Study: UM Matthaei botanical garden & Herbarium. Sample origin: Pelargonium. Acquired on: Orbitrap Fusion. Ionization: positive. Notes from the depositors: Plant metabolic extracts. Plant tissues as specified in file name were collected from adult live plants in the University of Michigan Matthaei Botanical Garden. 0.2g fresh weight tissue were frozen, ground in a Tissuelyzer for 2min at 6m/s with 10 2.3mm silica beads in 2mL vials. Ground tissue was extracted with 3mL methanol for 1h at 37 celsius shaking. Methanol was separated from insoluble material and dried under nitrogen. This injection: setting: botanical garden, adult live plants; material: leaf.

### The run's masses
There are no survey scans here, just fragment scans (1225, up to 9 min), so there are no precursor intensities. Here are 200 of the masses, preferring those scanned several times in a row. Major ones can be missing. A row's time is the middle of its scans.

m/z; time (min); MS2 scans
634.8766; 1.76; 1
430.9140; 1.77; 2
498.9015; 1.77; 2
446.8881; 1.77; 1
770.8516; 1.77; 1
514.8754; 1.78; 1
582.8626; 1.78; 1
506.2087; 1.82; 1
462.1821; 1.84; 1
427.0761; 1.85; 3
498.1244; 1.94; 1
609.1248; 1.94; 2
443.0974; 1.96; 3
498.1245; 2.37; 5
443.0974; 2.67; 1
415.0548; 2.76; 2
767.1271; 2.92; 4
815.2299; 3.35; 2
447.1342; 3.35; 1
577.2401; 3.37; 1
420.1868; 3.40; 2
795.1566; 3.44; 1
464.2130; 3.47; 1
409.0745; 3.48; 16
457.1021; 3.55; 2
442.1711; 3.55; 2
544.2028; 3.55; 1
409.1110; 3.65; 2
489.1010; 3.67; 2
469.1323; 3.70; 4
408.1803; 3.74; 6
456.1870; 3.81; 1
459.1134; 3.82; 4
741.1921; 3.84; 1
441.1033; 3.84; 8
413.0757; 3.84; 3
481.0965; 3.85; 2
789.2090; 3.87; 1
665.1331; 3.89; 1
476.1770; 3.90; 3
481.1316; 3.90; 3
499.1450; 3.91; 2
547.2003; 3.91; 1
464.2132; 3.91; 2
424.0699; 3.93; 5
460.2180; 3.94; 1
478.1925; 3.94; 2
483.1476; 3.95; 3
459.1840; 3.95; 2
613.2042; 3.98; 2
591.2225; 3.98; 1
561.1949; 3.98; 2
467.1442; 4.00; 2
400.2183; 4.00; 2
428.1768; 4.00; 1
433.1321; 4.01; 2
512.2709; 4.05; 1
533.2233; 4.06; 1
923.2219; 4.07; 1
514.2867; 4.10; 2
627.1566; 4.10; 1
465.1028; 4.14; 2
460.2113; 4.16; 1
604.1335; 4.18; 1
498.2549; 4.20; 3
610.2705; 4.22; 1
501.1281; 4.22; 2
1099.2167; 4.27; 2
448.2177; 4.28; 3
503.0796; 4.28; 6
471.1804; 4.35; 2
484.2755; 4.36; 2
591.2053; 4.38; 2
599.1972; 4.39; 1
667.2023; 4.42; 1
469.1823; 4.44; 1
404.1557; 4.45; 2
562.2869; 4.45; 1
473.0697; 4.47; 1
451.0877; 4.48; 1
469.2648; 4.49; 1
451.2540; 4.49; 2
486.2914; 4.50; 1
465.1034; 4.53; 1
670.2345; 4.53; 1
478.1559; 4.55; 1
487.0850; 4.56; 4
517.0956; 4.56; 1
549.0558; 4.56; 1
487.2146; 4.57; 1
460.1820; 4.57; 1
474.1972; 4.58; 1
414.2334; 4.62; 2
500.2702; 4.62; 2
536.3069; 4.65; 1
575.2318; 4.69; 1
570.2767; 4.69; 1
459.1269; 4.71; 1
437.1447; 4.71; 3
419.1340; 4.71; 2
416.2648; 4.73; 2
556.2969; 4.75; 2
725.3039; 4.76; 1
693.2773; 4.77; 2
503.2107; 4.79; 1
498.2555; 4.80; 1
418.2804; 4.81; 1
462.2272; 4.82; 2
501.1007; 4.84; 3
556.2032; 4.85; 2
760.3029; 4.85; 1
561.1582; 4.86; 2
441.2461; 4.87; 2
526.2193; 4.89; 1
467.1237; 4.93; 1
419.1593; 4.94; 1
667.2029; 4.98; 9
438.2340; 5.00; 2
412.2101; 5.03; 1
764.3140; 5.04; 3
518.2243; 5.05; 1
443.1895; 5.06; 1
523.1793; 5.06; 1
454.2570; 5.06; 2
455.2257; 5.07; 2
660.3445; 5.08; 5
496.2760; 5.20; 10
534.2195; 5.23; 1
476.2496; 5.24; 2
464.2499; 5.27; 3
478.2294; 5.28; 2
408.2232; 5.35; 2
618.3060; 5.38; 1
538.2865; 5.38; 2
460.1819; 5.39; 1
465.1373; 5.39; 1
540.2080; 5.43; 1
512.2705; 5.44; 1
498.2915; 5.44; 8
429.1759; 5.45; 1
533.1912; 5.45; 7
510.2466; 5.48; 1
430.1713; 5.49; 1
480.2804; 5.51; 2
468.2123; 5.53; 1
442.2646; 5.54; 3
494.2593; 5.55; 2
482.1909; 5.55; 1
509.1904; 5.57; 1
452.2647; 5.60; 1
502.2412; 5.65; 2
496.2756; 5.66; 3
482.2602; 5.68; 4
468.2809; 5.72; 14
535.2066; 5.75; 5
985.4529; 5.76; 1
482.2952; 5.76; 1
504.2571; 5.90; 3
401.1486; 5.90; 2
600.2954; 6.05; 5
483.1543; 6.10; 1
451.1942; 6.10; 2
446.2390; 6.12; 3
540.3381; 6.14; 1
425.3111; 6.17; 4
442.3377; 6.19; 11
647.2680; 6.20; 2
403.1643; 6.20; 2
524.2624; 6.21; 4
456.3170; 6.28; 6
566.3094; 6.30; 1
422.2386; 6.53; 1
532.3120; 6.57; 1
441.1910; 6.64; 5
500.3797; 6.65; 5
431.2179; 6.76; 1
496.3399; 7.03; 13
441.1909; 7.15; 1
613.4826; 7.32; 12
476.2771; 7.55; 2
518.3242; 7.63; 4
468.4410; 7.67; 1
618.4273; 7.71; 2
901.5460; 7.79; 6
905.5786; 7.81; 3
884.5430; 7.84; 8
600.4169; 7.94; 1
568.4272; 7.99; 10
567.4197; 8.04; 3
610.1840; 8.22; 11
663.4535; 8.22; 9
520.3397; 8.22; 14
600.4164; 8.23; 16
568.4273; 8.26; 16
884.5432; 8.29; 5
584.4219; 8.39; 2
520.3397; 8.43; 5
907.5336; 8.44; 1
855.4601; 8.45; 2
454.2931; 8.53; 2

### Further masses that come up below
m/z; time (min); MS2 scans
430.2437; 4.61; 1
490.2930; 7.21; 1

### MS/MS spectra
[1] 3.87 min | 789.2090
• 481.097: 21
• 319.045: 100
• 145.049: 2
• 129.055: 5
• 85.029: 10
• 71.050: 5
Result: Tentatively CC1OC(Oc2c(-c3cc(O)c(O)c(O)c3)oc3cc(O)cc(O)c3c2=O)C(OC2OC(CO)C(O)C(OC3OC(CO)C(O)C(O)C3O)C2O)C(O)C1O or a related isomer (C33H40O22, [M+H]+). Class: Flavonoids.
Annotated peaks:
- 71.050 C4H7O+
- 85.029 C4H5O2+
- 129.055 C6H9O3+
- 319.045 C15H11O8+
- 481.097 C21H21O13+

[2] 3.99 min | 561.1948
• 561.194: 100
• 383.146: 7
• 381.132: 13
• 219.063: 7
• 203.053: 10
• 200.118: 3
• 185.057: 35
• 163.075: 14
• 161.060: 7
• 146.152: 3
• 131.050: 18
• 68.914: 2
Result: Tentatively COc1cc(C(O)C(CO)Oc2ccc(C=CCOC3OC(CO)C(O)C(O)C3O)cc2OC)ccc1O or a related isomer (C26H34O12, [M+Na]+).
Ranked candidates for C26H34O12 [M+Na]+:
- COc1cc(C(O)C(CO)Oc2ccc(C=CCOC3OC(CO)C(O)C(O)C3O)cc2OC)ccc1O, p=14%
- COc1cc(C(OC2OC(CO)C(O)C(O)C2O)C(CO)Oc2ccc(C=CCO)cc2OC)ccc1O, p=5%
- not listed, p=81%
Annotated peaks:
- 131.050 C9H7O+
- 161.060 C10H9O2+
- 163.075 C10H11O2+
- 185.057 C10H10NaO2+
- 203.053 C6H12NaO6+
- 219.063 C10H12NaO4+
- 381.132 C20H22NaO6+ (loss of C6H12O6)
- 383.146 C20H24NaO6+ (loss of C6H10O6)
- 561.194 C26H34NaO12+ precursor

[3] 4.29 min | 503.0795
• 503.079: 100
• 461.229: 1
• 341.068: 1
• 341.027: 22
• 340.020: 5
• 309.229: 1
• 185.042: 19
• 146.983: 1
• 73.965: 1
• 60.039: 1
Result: Tentatively Myricetin-3-O-galactoside, O=c1c(OC2OC(CO)C(O)C(O)C2O)c(-c2cc(O)c(O)c(O)c2)oc2cc(O)cc(O)c12 or a related isomer (C21H20O13, [M+Na]+). Class: Flavonoids.
Annotated peaks:
- 185.042 C6H10NaO5+
- 340.020 C15H9NaO8+•
- 341.027 C15H10NaO8+ (loss of C6H10O5)
- 341.068 C18H13O7+ (loss of C3H7NaO6)
- 503.079 C21H20NaO13+ precursor

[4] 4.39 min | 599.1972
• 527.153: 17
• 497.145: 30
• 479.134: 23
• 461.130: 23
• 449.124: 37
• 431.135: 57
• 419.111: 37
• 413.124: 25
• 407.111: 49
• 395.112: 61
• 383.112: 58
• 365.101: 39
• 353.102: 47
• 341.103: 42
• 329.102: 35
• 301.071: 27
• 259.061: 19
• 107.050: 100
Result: Likely Phloretin + C-Hex, C-Hex, O=C(CCc1ccc(O)cc1)c1c(O)c(C2OC(CO)C(O)C(O)C2O)c(O)c(C2OC(CO)C(O)C(O)C2O)c1O (C27H34O15, [M+H]+). Class: Linear 1,3-diarylpropanoids.
Ranked candidates for C27H34O15 [M+H]+:
- Phloretin + C-Hex, C-Hex, O=C(CCc1ccc(O)cc1)c1c(O)c(C2OC(CO)C(O)C(O)C2O)c(O)c(C2OC(CO)C(O)C(O)C2O)c1O, p=74%
- O=C(CCc1cc(C2OC(CO)C(O)C(O)C2O)c(O)c(C2OC(CO)C(O)C(O)C2O)c1)c1c(O)cc(O)cc1O, p=4%
- not listed, p=22%
Annotated peaks:
- 107.050 C7H7O+ hydroxybenzyl
- 259.061 C14H11O5+
- 301.071 C16H13O6+
- 329.102 C18H17O6+
- 341.103 C19H17O6+
- 431.135 C22H23O9+ (loss of C5H12O6)
- 449.124 C25H21O8+
- 461.130 C19H25O13+ (loss of C8H10O2)
- 479.134 C26H23O9+
- 497.145 C26H25O10+

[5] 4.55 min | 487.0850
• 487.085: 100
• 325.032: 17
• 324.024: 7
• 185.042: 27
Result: Tentatively Hyperoside, O=c1c(OC2OC(CO)C(O)C(O)C2O)c(-c2ccc(O)c(O)c2)oc2cc(O)cc(O)c12 or a related isomer (C21H20O12, [M+Na]+). Class: Flavonoids.
Annotated peaks:
- 185.042 C6H10NaO5+
- 324.024 C15H9NaO7+•
- 325.032 C15H10NaO7+ (loss of C6H10O5)
- 487.085 C21H20NaO12+ precursor

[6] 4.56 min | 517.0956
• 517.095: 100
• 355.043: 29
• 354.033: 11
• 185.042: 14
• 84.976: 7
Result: Tentatively Laricitrin 3-O-glucoside, COc1cc(-c2oc3cc(O)cc(O)c3c(=O)c2OC2OC(CO)C(O)C(O)C2O)cc(O)c1O or a related isomer (C22H22O13, [M+Na]+). Class: Flavonoids.
Ranked candidates for C22H22O13 [M+Na]+:
- Laricitrin 3-O-glucoside, COc1cc(-c2oc3cc(O)cc(O)c3c(=O)c2OC2OC(CO)C(O)C(O)C2O)cc(O)c1O, p=11%
- COc1c(O)cc2oc(-c3ccc(O)c(O)c3)c(OC3OC(CO)C(O)C(O)C3O)c(=O)c2c1O, p=3%
- not listed, p=86%
Annotated peaks:
- 185.042 C6H10NaO5+
- 355.043 C16H12NaO8+ (loss of C6H10O5)
- 517.095 C22H22NaO13+ precursor

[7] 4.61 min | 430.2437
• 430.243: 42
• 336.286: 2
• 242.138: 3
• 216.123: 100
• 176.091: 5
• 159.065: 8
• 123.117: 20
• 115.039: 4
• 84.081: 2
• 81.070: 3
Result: Likely COC(=O)CCC(=O)OCCN1C(C)(C)CC(OC(=O)CCC(=O)OC)CC1(C)C (C21H35NO8, [M+H]+). Class: Carboxylic acids and derivatives.
Ranked candidates for C21H35NO8 [M+H]+:
- COC(=O)CCC(=O)OCCN1C(C)(C)CC(OC(=O)CCC(=O)OC)CC1(C)C, p=77%
- not listed, p=23%
Annotated peaks:
- 123.117 C9H15+
- 159.065 C7H11O4+
- 176.091 C7H14NO4+
- 216.123 C10H18NO4+
- 430.243 C21H36NO8+ precursor

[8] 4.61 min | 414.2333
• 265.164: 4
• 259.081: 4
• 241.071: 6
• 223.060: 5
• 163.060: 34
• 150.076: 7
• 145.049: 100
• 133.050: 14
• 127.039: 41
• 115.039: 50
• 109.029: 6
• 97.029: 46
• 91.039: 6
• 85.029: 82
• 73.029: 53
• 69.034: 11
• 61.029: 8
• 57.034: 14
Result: Tentatively hexyl 6-O-pentopyranosylhexopyranoside, CCCCCCOC1OC(COC2OCC(O)C(O)C2O)C(O)C(O)C1O or a related isomer (C17H32O10, [M+NH4]+). Class: Fatty Acyls.
Ranked candidates for C17H32O10 [M+NH4]+:
- hexyl 6-O-pentopyranosylhexopyranoside, CCCCCCOC1OC(COC2OCC(O)C(O)C2O)C(O)C(O)C1O, p=42%
- 1-Hexanol arabinosylglucoside, CCCCCCOC1OC(COC2OC(CO)C(O)C2O)C(O)C(O)C1O, p=9%
- not listed, p=49%
Annotated peaks:
- 57.034 C3H5O+
- 61.029 C2H5O2+
- 69.034 C4H5O+
- 73.029 C3H5O2+
- 85.029 C4H5O2+
- 91.039 C3H7O3+
- 97.029 C5H5O2+
- 109.029 C6H5O2+
- 115.039 C5H7O3+
- 127.039 C6H7O3+
- 133.050 C5H9O4+
- 145.049 C6H9O4+
- 150.076 C5H12NO4+
- 163.060 C6H11O5+
- 223.060 C11H11O5+

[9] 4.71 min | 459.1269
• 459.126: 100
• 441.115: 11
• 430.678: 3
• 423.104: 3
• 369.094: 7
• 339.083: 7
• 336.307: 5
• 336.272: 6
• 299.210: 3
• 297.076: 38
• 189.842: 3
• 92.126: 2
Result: Tentatively Phloridzin, O=C(CCc1ccc(O)cc1)c1c(O)cc(O)cc1OC1OC(CO)C(O)C(O)C1O or a related isomer (C21H24O10, [M+Na]+).
Ranked candidates for C21H24O10 [M+Na]+:
- Phloridzin, O=C(CCc1ccc(O)cc1)c1c(O)cc(O)cc1OC1OC(CO)C(O)C(O)C1O, p=38%
- Nothofagin, O=C(CCc1ccc(O)cc1)c1c(O)cc(O)c(C2OC(CO)C(O)C(O)C2O)c1O, p=7%
- not listed, p=55%
Annotated peaks:
- 297.076 C17H13O5+
- 339.083 C17H16NaO6+ (loss of C4H8O4)
- 369.094 C18H18NaO7+ (loss of C3H6O3)
- 441.115 C21H22NaO9+ (loss of H2O)
- 459.126 C21H24NaO10+ precursor

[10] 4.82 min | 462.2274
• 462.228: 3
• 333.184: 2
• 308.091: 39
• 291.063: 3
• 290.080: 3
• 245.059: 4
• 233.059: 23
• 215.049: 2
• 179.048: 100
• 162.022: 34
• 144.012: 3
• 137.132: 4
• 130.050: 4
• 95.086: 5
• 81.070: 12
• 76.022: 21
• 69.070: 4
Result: [M+H]+ of C20H35N3O7S; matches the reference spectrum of O=C(O)C(CCC(=O)NC(CS)C(=O)NCC(=O)O)NC(=O)CCCCCCCCC.
Annotated peaks:
- 76.022 C2H6NS+
- 81.070 C6H9+
- 95.086 C7H11+
- 130.050 C5H8NO3+
- 137.132 C10H17+
- 144.012 C5H6NO2S+
- 162.022 C5H8NO3S+
- 179.048 C5H11N2O3S+
- 308.091 C10H18N3O6S+ (loss of C10H18O)
- 333.184 C15H29N2O4S+ (loss of C5H7NO3)
- 462.228 C20H36N3O7S+ precursor

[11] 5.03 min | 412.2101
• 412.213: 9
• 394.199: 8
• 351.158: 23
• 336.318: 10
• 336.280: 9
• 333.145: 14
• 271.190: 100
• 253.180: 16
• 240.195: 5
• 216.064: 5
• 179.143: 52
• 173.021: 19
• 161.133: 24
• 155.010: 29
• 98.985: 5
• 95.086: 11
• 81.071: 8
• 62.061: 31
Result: Probably PE 12:0, C17H34NO8P, as [M+H]+.
Annotated peaks:
- 62.061 C2H8NO+
- 81.071 C6H9+
- 95.086 C7H11+
- 98.985 H4O4P+
- 155.010 C3H8O5P+
- 161.133 C12H17+
- 173.021 C3H10O6P+
- 179.143 C12H19O+
- 216.064 C5H15NO6P+ (loss of C12H20O2)
- 253.180 C15H25O3+
- 271.190 C15H27O4+ (loss of C2H8NO4P)
- 351.158 C15H28O7P+ (loss of C2H7NO)
- 394.199 C17H33NO7P+ (loss of H2O)
- 412.213 C17H35NO8P+ precursor

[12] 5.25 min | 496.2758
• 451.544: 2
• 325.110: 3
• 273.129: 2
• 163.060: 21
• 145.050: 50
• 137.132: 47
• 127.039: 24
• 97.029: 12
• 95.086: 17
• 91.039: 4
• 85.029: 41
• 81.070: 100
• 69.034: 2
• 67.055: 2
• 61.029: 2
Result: Tentatively Jasminoside N, CC(C)=CCCC(C)=CCOC1OC(COC2OC(CO)C(O)C(O)C2O)C(O)C(O)C1O or a related isomer (C22H38O11, [M+NH4]+). Class: Prenol lipids.
Ranked candidates for C22H38O11 [M+NH4]+:
- Jasminoside N, CC(C)=CCCC(C)=CCOC1OC(COC2OC(CO)C(O)C(O)C2O)C(O)C(O)C1O, p=12%
- C=CC(C)(CCC=C(C)C)OC1OC(CO)C(OC2OC(CO)C(O)C(O)C2O)C(O)C1O, p=9%
- CC(C)=CCCC(C)=CCOC1OC(CO)C(OC2OC(CO)C(O)C(O)C2O)C(O)C1O, p=6%
- C=CC(C)(CCC=C(C)C)OC1OC(COC2OC(CO)C(O)C(O)C2O)C(O)C(O)C1O (in silico), p=3%
- not listed, p=70%
Annotated peaks:
- 81.070 C6H9+
- 85.029 C4H5O2+
- 91.039 C3H7O3+
- 95.086 C7H11+
- 97.029 C5H5O2+
- 127.039 C6H7O3+
- 137.132 C10H17+
- 145.050 C6H9O4+
- 163.060 C6H11O5+

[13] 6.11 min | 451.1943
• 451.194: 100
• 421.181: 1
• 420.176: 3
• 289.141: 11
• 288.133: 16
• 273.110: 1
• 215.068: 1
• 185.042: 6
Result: Tentatively CCCCOCC=Cc1cc(OC)c(OC2OC(CO)C(O)C(O)C2O)c(OC)c1 or a related isomer (C21H32O9, [M+Na]+). Class: Organooxygen compounds.
Annotated peaks:
- 185.042 C6H10NaO5+
- 215.068 C11H12NaO3+
- 288.133 C15H21NaO4+•
- 289.141 C15H22NaO4+ (loss of C6H10O5)
- 420.176 C20H29NaO8+•
- 451.194 C21H32NaO9+ precursor

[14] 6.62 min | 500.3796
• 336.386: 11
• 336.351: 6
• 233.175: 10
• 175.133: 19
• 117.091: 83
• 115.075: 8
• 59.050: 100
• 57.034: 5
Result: Likely PPG (8), CC(O)COC(C)COC(C)COC(C)COC(C)COC(C)COC(C)COC(C)CO (C24H50O9, [M+NH4]+). Class: Organooxygen compounds.
Ranked candidates for C24H50O9 [M+NH4]+:
- PPG (8), CC(O)COC(C)COC(C)COC(C)COC(C)COC(C)COC(C)COC(C)CO, p=72%
- CC(O)COC(C)COC(C)COC(C)COCC(C)OCC(C)OCC(C)OCC(C)O, p=6%
- not listed, p=22%
Annotated peaks:
- 57.034 C3H5O+
- 59.050 C3H7O+
- 115.075 C6H11O2+
- 117.091 C6H13O2+
- 175.133 C9H19O3+
- 233.175 C12H25O4+

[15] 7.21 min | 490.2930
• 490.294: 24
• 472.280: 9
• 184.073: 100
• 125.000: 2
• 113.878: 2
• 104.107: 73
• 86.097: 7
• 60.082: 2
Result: LPC 16:3, C24H44NO7P, [M+H]+; lysophosphatidylcholine by its class-specific fragments.
Annotated peaks:
- 86.097 C5H12N+
- 104.107 C5H14NO+
- 184.073 C5H15NO4P+
- 490.294 C24H45NO7P+ precursor

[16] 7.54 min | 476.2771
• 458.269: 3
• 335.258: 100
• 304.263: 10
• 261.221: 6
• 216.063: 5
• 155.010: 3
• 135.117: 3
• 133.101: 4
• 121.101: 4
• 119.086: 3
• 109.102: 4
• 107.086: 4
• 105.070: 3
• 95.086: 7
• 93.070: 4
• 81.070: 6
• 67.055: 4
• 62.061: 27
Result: Lipid: LPE 18:3 (C23H42NO7P, [M+H]+).
Annotated peaks:
- 62.061 C2H8NO+
- 81.070 C6H9+
- 93.070 C7H9+
- 95.086 C7H11+
- 109.102 C8H13+
- 216.063 C5H15NO6P+
- 261.221 C18H29O+
- 304.263 C20H34NO+ (loss of C3H9O6P)
- 335.258 C21H35O3+ (loss of C2H8NO4P)

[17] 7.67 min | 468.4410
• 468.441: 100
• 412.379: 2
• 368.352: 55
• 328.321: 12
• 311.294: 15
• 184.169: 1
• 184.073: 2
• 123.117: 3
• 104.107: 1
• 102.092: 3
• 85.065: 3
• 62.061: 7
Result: [M+H]+ of C29H57NO3; probably CCCCCCCCCCCCCCCCCC(=O)OCCN1C(C)(C)CC(O)CC1(C)C or a near isomer. Class: Fatty Acyls.
Annotated peaks:
- 62.061 C2H8NO+
- 85.065 C5H9O+
- 102.092 C5H12NO+
- 123.117 C9H15+
- 311.294 C20H39O2+ (loss of C9H19NO)
- 328.321 C20H42NO2+ (loss of C9H16O)
- 368.352 C23H46NO2+ (loss of C6H12O)
- 468.441 C29H58NO3+ precursor

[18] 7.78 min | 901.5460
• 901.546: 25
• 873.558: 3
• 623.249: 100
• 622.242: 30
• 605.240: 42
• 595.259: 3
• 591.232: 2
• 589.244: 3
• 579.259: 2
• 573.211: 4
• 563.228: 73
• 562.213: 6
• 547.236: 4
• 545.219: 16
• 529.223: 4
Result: Tentatively C=CC1=C(C)C2=NC1=CC1=NC(=C(CC)C1=CO)C=c1[nH]c3c(c1C)C(=O)C(O)(C(=O)OC)C=3C1=NC(=C2)C(C)C1CCC(=O)OCC=C(C)CCCC(C)CCCC(C)CCCC(C)C or a related isomer (C55H72N4O7, [M+H]+).
Annotated peaks:
- 545.219 C33H29N4O4+
- 563.228 C33H31N4O5+
- 605.240 C35H33N4O6+
- 622.242 C35H34N4O7+•
- 623.249 C35H35N4O7+
- 901.546 C55H73N4O7+ precursor

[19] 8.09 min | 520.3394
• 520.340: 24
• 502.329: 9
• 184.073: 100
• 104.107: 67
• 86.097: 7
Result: [M+H]+ of LPC 18:2, C26H50NO7P (rule-based lipid annotation).
Annotated peaks:
- 86.097 C5H12N+
- 104.107 C5H14NO+
- 184.073 C5H15NO4P+
- 502.329 C26H49NO6P+ (loss of H2O)
- 520.340 C26H51NO7P+ precursor

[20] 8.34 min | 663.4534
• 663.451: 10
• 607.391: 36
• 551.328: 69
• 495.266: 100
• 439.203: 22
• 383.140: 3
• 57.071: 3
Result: Tris(2,4-di-tert-butylphenyl)phosphate, C42H63O4P, [M+H]+, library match (level 2). SMILES CC(C)(C)c1ccc(OP(=O)(Oc2ccc(C(C)(C)C)cc2C(C)(C)C)Oc2ccc(C(C)(C)C)cc2C(C)(C)C)c(C(C)(C)C)c1. (Organic phosphoric acids and derivatives).
Annotated peaks:
- 383.140 C22H24O4P+
- 439.203 C26H32O4P+
- 495.266 C30H40O4P+ (loss of C12H24)
- 551.328 C34H48O4P+ (loss of C8H16)
- 607.391 C38H56O4P+ (loss of C4H8)
- 663.451 C42H64O4P+ precursor

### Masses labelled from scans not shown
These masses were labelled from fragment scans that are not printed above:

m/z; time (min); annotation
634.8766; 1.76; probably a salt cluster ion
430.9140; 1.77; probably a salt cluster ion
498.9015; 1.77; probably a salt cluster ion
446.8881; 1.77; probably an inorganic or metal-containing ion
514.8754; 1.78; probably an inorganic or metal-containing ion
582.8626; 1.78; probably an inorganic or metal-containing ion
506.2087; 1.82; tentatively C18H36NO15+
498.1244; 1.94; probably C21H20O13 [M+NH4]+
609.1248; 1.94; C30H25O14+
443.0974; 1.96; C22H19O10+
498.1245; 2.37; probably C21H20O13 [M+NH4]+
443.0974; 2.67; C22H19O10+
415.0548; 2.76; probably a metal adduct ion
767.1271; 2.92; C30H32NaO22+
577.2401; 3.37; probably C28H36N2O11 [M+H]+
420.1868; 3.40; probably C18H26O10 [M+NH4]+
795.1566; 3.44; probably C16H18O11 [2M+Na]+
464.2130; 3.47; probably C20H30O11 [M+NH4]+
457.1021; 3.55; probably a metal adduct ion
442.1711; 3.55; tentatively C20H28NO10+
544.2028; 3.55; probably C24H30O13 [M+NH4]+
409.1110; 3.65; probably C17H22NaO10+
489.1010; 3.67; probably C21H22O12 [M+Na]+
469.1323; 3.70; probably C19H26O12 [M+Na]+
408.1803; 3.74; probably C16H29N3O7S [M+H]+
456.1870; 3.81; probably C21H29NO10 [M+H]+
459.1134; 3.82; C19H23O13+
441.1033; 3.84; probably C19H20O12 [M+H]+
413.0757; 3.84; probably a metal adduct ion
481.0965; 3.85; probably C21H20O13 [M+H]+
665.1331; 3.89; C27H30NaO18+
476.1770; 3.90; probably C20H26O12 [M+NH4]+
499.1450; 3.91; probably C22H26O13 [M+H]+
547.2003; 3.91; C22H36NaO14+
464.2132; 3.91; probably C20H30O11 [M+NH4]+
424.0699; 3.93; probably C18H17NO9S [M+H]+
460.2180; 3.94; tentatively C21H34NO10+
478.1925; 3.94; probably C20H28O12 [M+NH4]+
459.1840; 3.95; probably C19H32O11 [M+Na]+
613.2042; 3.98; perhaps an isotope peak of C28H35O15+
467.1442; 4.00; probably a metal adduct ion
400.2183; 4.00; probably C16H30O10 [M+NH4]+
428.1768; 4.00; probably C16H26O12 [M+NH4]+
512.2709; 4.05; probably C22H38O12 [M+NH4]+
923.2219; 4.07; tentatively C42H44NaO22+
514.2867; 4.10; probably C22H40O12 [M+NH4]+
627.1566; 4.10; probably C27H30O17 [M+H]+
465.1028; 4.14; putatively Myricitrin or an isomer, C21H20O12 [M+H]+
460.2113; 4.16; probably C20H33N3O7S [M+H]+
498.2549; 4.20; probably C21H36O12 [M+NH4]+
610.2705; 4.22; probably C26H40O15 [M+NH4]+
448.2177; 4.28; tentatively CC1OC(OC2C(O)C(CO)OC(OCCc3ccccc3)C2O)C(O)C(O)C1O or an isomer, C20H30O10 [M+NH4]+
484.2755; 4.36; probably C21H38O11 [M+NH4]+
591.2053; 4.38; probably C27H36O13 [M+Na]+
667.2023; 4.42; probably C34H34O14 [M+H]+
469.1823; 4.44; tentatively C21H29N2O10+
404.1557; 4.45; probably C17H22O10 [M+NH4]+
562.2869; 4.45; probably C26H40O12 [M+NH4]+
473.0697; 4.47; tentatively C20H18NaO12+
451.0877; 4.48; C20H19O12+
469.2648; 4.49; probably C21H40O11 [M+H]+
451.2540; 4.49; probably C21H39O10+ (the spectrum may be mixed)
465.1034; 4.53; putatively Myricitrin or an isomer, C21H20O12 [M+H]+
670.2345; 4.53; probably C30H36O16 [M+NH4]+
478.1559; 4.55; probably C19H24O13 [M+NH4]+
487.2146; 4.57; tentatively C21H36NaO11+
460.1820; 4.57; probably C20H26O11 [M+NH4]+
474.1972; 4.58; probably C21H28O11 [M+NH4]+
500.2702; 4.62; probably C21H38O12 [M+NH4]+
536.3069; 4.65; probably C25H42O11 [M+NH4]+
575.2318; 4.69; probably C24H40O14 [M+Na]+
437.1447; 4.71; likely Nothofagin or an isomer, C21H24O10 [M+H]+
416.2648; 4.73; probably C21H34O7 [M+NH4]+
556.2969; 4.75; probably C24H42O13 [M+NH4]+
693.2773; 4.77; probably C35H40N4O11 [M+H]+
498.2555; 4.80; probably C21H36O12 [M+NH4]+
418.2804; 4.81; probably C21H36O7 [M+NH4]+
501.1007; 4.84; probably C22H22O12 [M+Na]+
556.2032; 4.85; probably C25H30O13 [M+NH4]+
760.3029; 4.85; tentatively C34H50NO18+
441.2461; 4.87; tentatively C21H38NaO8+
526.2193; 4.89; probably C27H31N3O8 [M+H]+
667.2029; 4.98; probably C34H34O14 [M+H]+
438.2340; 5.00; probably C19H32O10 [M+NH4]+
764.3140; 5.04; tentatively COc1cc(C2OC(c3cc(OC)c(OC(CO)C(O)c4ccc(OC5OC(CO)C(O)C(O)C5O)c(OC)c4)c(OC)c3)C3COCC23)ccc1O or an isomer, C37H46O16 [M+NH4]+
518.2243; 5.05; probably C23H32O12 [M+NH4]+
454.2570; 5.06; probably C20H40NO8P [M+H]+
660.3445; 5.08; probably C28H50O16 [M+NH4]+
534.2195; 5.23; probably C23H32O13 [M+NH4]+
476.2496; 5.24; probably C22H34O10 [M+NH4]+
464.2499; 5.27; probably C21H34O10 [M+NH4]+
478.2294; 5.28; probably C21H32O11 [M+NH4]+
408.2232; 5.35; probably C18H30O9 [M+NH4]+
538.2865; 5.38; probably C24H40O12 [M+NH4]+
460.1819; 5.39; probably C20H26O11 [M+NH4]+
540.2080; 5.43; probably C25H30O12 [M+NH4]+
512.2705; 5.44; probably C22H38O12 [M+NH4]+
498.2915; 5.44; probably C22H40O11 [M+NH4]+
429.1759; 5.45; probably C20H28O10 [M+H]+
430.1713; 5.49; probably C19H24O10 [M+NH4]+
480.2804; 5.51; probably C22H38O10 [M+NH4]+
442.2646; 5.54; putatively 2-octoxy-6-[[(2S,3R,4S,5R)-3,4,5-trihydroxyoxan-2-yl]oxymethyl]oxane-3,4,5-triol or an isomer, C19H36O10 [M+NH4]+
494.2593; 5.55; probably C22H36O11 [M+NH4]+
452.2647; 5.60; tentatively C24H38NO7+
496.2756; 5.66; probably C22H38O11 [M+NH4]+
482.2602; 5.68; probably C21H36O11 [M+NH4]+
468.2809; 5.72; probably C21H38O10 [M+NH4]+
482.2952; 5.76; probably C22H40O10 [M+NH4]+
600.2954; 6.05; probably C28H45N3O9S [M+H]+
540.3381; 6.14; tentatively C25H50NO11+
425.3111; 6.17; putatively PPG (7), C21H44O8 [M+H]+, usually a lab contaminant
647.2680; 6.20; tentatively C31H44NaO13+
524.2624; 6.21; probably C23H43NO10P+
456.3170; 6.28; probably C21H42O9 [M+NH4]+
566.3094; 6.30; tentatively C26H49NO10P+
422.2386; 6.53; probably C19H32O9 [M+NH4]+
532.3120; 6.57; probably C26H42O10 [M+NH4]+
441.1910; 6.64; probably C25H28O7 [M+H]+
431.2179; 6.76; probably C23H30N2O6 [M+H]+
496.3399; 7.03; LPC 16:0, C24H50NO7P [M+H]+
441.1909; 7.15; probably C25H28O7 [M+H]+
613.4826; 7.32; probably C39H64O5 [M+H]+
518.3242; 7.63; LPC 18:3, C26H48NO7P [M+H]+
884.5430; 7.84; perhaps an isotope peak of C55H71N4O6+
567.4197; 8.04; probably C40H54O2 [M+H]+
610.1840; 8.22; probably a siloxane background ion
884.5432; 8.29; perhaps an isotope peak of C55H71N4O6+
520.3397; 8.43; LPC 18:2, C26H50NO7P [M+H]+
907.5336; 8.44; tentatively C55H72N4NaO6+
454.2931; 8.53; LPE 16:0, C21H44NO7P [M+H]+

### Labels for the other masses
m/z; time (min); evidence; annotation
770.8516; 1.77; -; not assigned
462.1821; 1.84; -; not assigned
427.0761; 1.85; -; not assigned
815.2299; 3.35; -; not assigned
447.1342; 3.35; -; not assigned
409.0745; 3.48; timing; probably [M+Na]+ of the molecule that gives 795.1566 (C16H18O11)
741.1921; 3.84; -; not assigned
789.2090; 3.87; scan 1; tentatively CC1OC(Oc2c(-c3cc(O)c(O)c(O)c3)oc3cc(O)cc(O)c3c2=O)C(OC2OC(CO)C(O)C(OC3OC(CO)C(O)C(O)C3O)C2O)C(O)C1O or an isomer, C33H40O22 [M+H]+
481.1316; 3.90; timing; probably [M+Na]+ of the molecule that gives 476.1770 (C20H26O12)
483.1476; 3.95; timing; probably [M+Na]+ of the molecule that gives 478.1925 (C20H28O12)
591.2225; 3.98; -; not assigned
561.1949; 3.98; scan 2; tentatively COc1cc(C(O)C(CO)Oc2ccc(C=CCOC3OC(CO)C(O)C(O)C3O)cc2OC)ccc1O or an isomer, C26H34O12 [M+Na]+
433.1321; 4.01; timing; probably [M+Na]+ of the molecule that gives 428.1768 (C16H26O12)
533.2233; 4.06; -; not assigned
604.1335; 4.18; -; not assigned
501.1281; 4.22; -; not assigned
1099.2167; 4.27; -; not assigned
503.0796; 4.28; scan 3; tentatively Myricetin-3-O-galactoside or an isomer, C21H20O13 [M+Na]+
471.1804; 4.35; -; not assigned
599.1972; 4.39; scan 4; likely Phloretin + C-Hex, C-Hex, C27H34O15 [M+H]+
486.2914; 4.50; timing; probably [M+NH4]+ of the molecule that gives 469.2648 (C21H40O11)
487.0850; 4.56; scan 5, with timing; tentatively Hyperoside or an isomer, C21H20O12 [M+Na]+, though it may just be [M+Na]+ of the molecule that gives 465.1034 (putatively Myricitrin or an isomer)
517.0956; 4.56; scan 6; tentatively Laricitrin 3-O-glucoside or an isomer, C22H22O13 [M+Na]+
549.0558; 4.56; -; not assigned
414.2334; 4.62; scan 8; tentatively hexyl 6-O-pentopyranosylhexopyranoside or an isomer, C17H32O10 [M+NH4]+
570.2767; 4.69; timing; probably [M+NH4]+ of the molecule that gives 575.2318 (C24H40O14)
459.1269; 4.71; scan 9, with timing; tentatively Phloridzin or an isomer, C21H24O10 [M+Na]+, though it may just be [M+Na]+ of the molecule that gives 437.1447 (likely Nothofagin or an isomer)
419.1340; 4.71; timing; probably [M+H-H2O]+ of the molecule that gives 437.1447 (likely Nothofagin or an isomer)
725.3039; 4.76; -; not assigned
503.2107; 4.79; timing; probably [M+Na]+ of the molecule that gives 498.2555 (C21H36O12)
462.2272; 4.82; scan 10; putatively CCCCCCCCCC(=O)NC(CCC(=O)NC(CS)C(=O)NCC(=O)O)C(=O)O, C20H35N3O7S [M+H]+
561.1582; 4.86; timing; probably [M+Na]+ of the molecule that gives 556.2032 (C25H30O13)
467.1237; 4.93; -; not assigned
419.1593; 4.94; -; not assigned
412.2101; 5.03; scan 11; likely PE 12:0, C17H34NO8P [M+H]+
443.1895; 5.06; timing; probably [M+Na]+ of the molecule that gives 438.2340 (C19H32O10)
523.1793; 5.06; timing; probably [M+Na]+ of the molecule that gives 518.2243 (C23H32O12)
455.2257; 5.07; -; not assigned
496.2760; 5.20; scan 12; tentatively Jasminoside N or an isomer, C22H38O11 [M+NH4]+
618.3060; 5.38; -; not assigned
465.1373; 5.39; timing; probably [M+Na]+ of the molecule that gives 460.1819 (C20H26O11)
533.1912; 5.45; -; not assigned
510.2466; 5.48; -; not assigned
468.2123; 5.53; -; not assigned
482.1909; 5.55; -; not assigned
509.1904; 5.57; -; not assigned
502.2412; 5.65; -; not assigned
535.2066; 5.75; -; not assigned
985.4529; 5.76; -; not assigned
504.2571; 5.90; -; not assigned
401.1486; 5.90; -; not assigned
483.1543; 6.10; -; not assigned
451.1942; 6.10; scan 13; tentatively CCCCOCC=Cc1cc(OC)c(OC2OC(CO)C(O)C(O)C2O)c(OC)c1 or an isomer, C21H32O9 [M+Na]+
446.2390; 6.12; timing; probably [M+NH4]+ of the molecule that gives 451.1942 (C21H32O9)
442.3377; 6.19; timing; probably [M+NH4]+ of the molecule that gives 425.3111 (putatively PPG (7)), usually a lab contaminant
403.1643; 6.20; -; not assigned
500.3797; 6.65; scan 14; likely PPG (8), C24H50O9 [M+NH4]+, usually a lab contaminant
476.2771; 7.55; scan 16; LPE 18:3, C23H42NO7P [M+H]+
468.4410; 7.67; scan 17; likely CCCCCCCCCCCCCCCCCC(=O)OCCN1C(C)(C)CC(O)CC1(C)C or an isomer, C29H57NO3 [M+H]+, usually a lab contaminant
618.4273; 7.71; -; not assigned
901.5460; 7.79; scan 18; tentatively C=CC1=C(C)C2=NC1=CC1=NC(=C(CC)C1=CO)C=c1[nH]c3c(c1C)C(=O)C(O)(C(=O)OC)C=3C1=NC(=C2)C(C)C1CCC(=O)OCC=C(C)CCCC(C)CCCC(C)CCCC(C)C or an isomer, C55H72N4O7 [M+H]+
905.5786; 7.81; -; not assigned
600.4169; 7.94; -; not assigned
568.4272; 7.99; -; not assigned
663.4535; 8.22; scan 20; putatively Tris(2,4-di-tert-butylphenyl)phosphate, C42H63O4P [M+H]+, usually a lab contaminant
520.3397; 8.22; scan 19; LPC 18:2, C26H50NO7P [M+H]+
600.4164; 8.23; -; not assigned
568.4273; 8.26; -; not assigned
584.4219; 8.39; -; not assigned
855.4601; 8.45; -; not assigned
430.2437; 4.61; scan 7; likely COC(=O)CCC(=O)OCCN1C(C)(C)CC(OC(=O)CCC(=O)OC)CC1(C)C, C21H35NO8 [M+H]+, usually a lab contaminant
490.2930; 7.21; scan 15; LPC 16:3, C24H44NO7P [M+H]+

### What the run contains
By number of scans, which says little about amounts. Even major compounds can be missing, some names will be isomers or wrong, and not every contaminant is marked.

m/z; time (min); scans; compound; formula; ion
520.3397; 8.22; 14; LPC 18:2; C26H50NO7P; [M+H]+
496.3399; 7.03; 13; LPC 16:0; C24H50NO7P; [M+H]+
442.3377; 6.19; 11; putatively PPG (7), usually a lab contaminant; C21H44O8; probably [M+NH4]+
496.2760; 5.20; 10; tentatively Jasminoside N or an isomer; C22H38O11; [M+NH4]+
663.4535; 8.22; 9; putatively Tris(2,4-di-tert-butylphenyl)phosphate, usually a lab contaminant; C42H63O4P; [M+H]+
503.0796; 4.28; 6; tentatively Myricetin-3-O-galactoside or an isomer; C21H20O13; [M+Na]+
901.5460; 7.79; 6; tentatively C=CC1=C(C)C2=NC1=CC1=NC(=C(CC)C1=CO)C=c1[nH]c3c(c1C)C(=O)C(O)(C(=O)OC)C=3C1=NC(=C2)C(C)C1CCC(=O)OCC=C(C)CCCC(C)CCCC(C)CCCC(C)C or an isomer; C55H72N4O7; [M+H]+
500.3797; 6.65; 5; likely PPG (8), usually a lab contaminant; C24H50O9; [M+NH4]+
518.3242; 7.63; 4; LPC 18:3; C26H48NO7P; [M+H]+
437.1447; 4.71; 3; likely Nothofagin or an isomer; C21H24O10; [M+H]+
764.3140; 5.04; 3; tentatively COc1cc(C2OC(c3cc(OC)c(OC(CO)C(O)c4ccc(OC5OC(CO)C(O)C(O)C5O)c(OC)c4)c(OC)c3)C3COCC23)ccc1O or an isomer; C37H46O16; [M+NH4]+
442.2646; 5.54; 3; putatively 2-octoxy-6-[[(2S,3R,4S,5R)-3,4,5-trihydroxyoxan-2-yl]oxymethyl]oxane-3,4,5-triol or an isomer; C19H36O10; [M+NH4]+
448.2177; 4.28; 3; tentatively CC1OC(OC2C(O)C(CO)OC(OCCc3ccccc3)C2O)C(O)C(O)C1O or an isomer; C20H30O10; [M+NH4]+
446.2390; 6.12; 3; tentatively CCCCOCC=Cc1cc(OC)c(OC2OC(CO)C(O)C(O)C2O)c(OC)c1 or an isomer; C21H32O9; probably [M+NH4]+
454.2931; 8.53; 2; LPE 16:0; C21H44NO7P; [M+H]+
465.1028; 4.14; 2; putatively Myricitrin or an isomer; C21H20O12; [M+H]+
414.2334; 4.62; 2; tentatively hexyl 6-O-pentopyranosylhexopyranoside or an isomer; C17H32O10; [M+NH4]+
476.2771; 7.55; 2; LPE 18:3; C23H42NO7P; [M+H]+
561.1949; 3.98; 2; tentatively COc1cc(C(O)C(CO)Oc2ccc(C=CCOC3OC(CO)C(O)C(O)C3O)cc2OC)ccc1O or an isomer; C26H34O12; [M+Na]+
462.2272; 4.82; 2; putatively CCCCCCCCCC(=O)NC(CCC(=O)NC(CS)C(=O)NCC(=O)O)C(=O)O; C20H35N3O7S; [M+H]+
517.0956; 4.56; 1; tentatively Laricitrin 3-O-glucoside or an isomer; C22H22O13; [M+Na]+
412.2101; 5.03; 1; likely PE 12:0; C17H34NO8P; [M+H]+
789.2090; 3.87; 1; tentatively CC1OC(Oc2c(-c3cc(O)c(O)c(O)c3)oc3cc(O)cc(O)c3c2=O)C(OC2OC(CO)C(O)C(OC3OC(CO)C(O)C(O)C3O)C2O)C(O)C1O or an isomer; C33H40O22; [M+H]+
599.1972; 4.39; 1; likely Phloretin + C-Hex, C-Hex; C27H34O15; [M+H]+
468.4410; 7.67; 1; likely CCCCCCCCCCCCCCCCCC(=O)OCCN1C(C)(C)CC(O)CC1(C)C or an isomer, usually a lab contaminant; C29H57NO3; [M+H]+
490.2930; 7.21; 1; LPC 16:3; C24H44NO7P; [M+H]+
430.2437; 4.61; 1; likely COC(=O)CCC(=O)OCCN1C(C)(C)CC(OC(=O)CCC(=O)OC)CC1(C)C, usually a lab contaminant; C21H35NO8; [M+H]+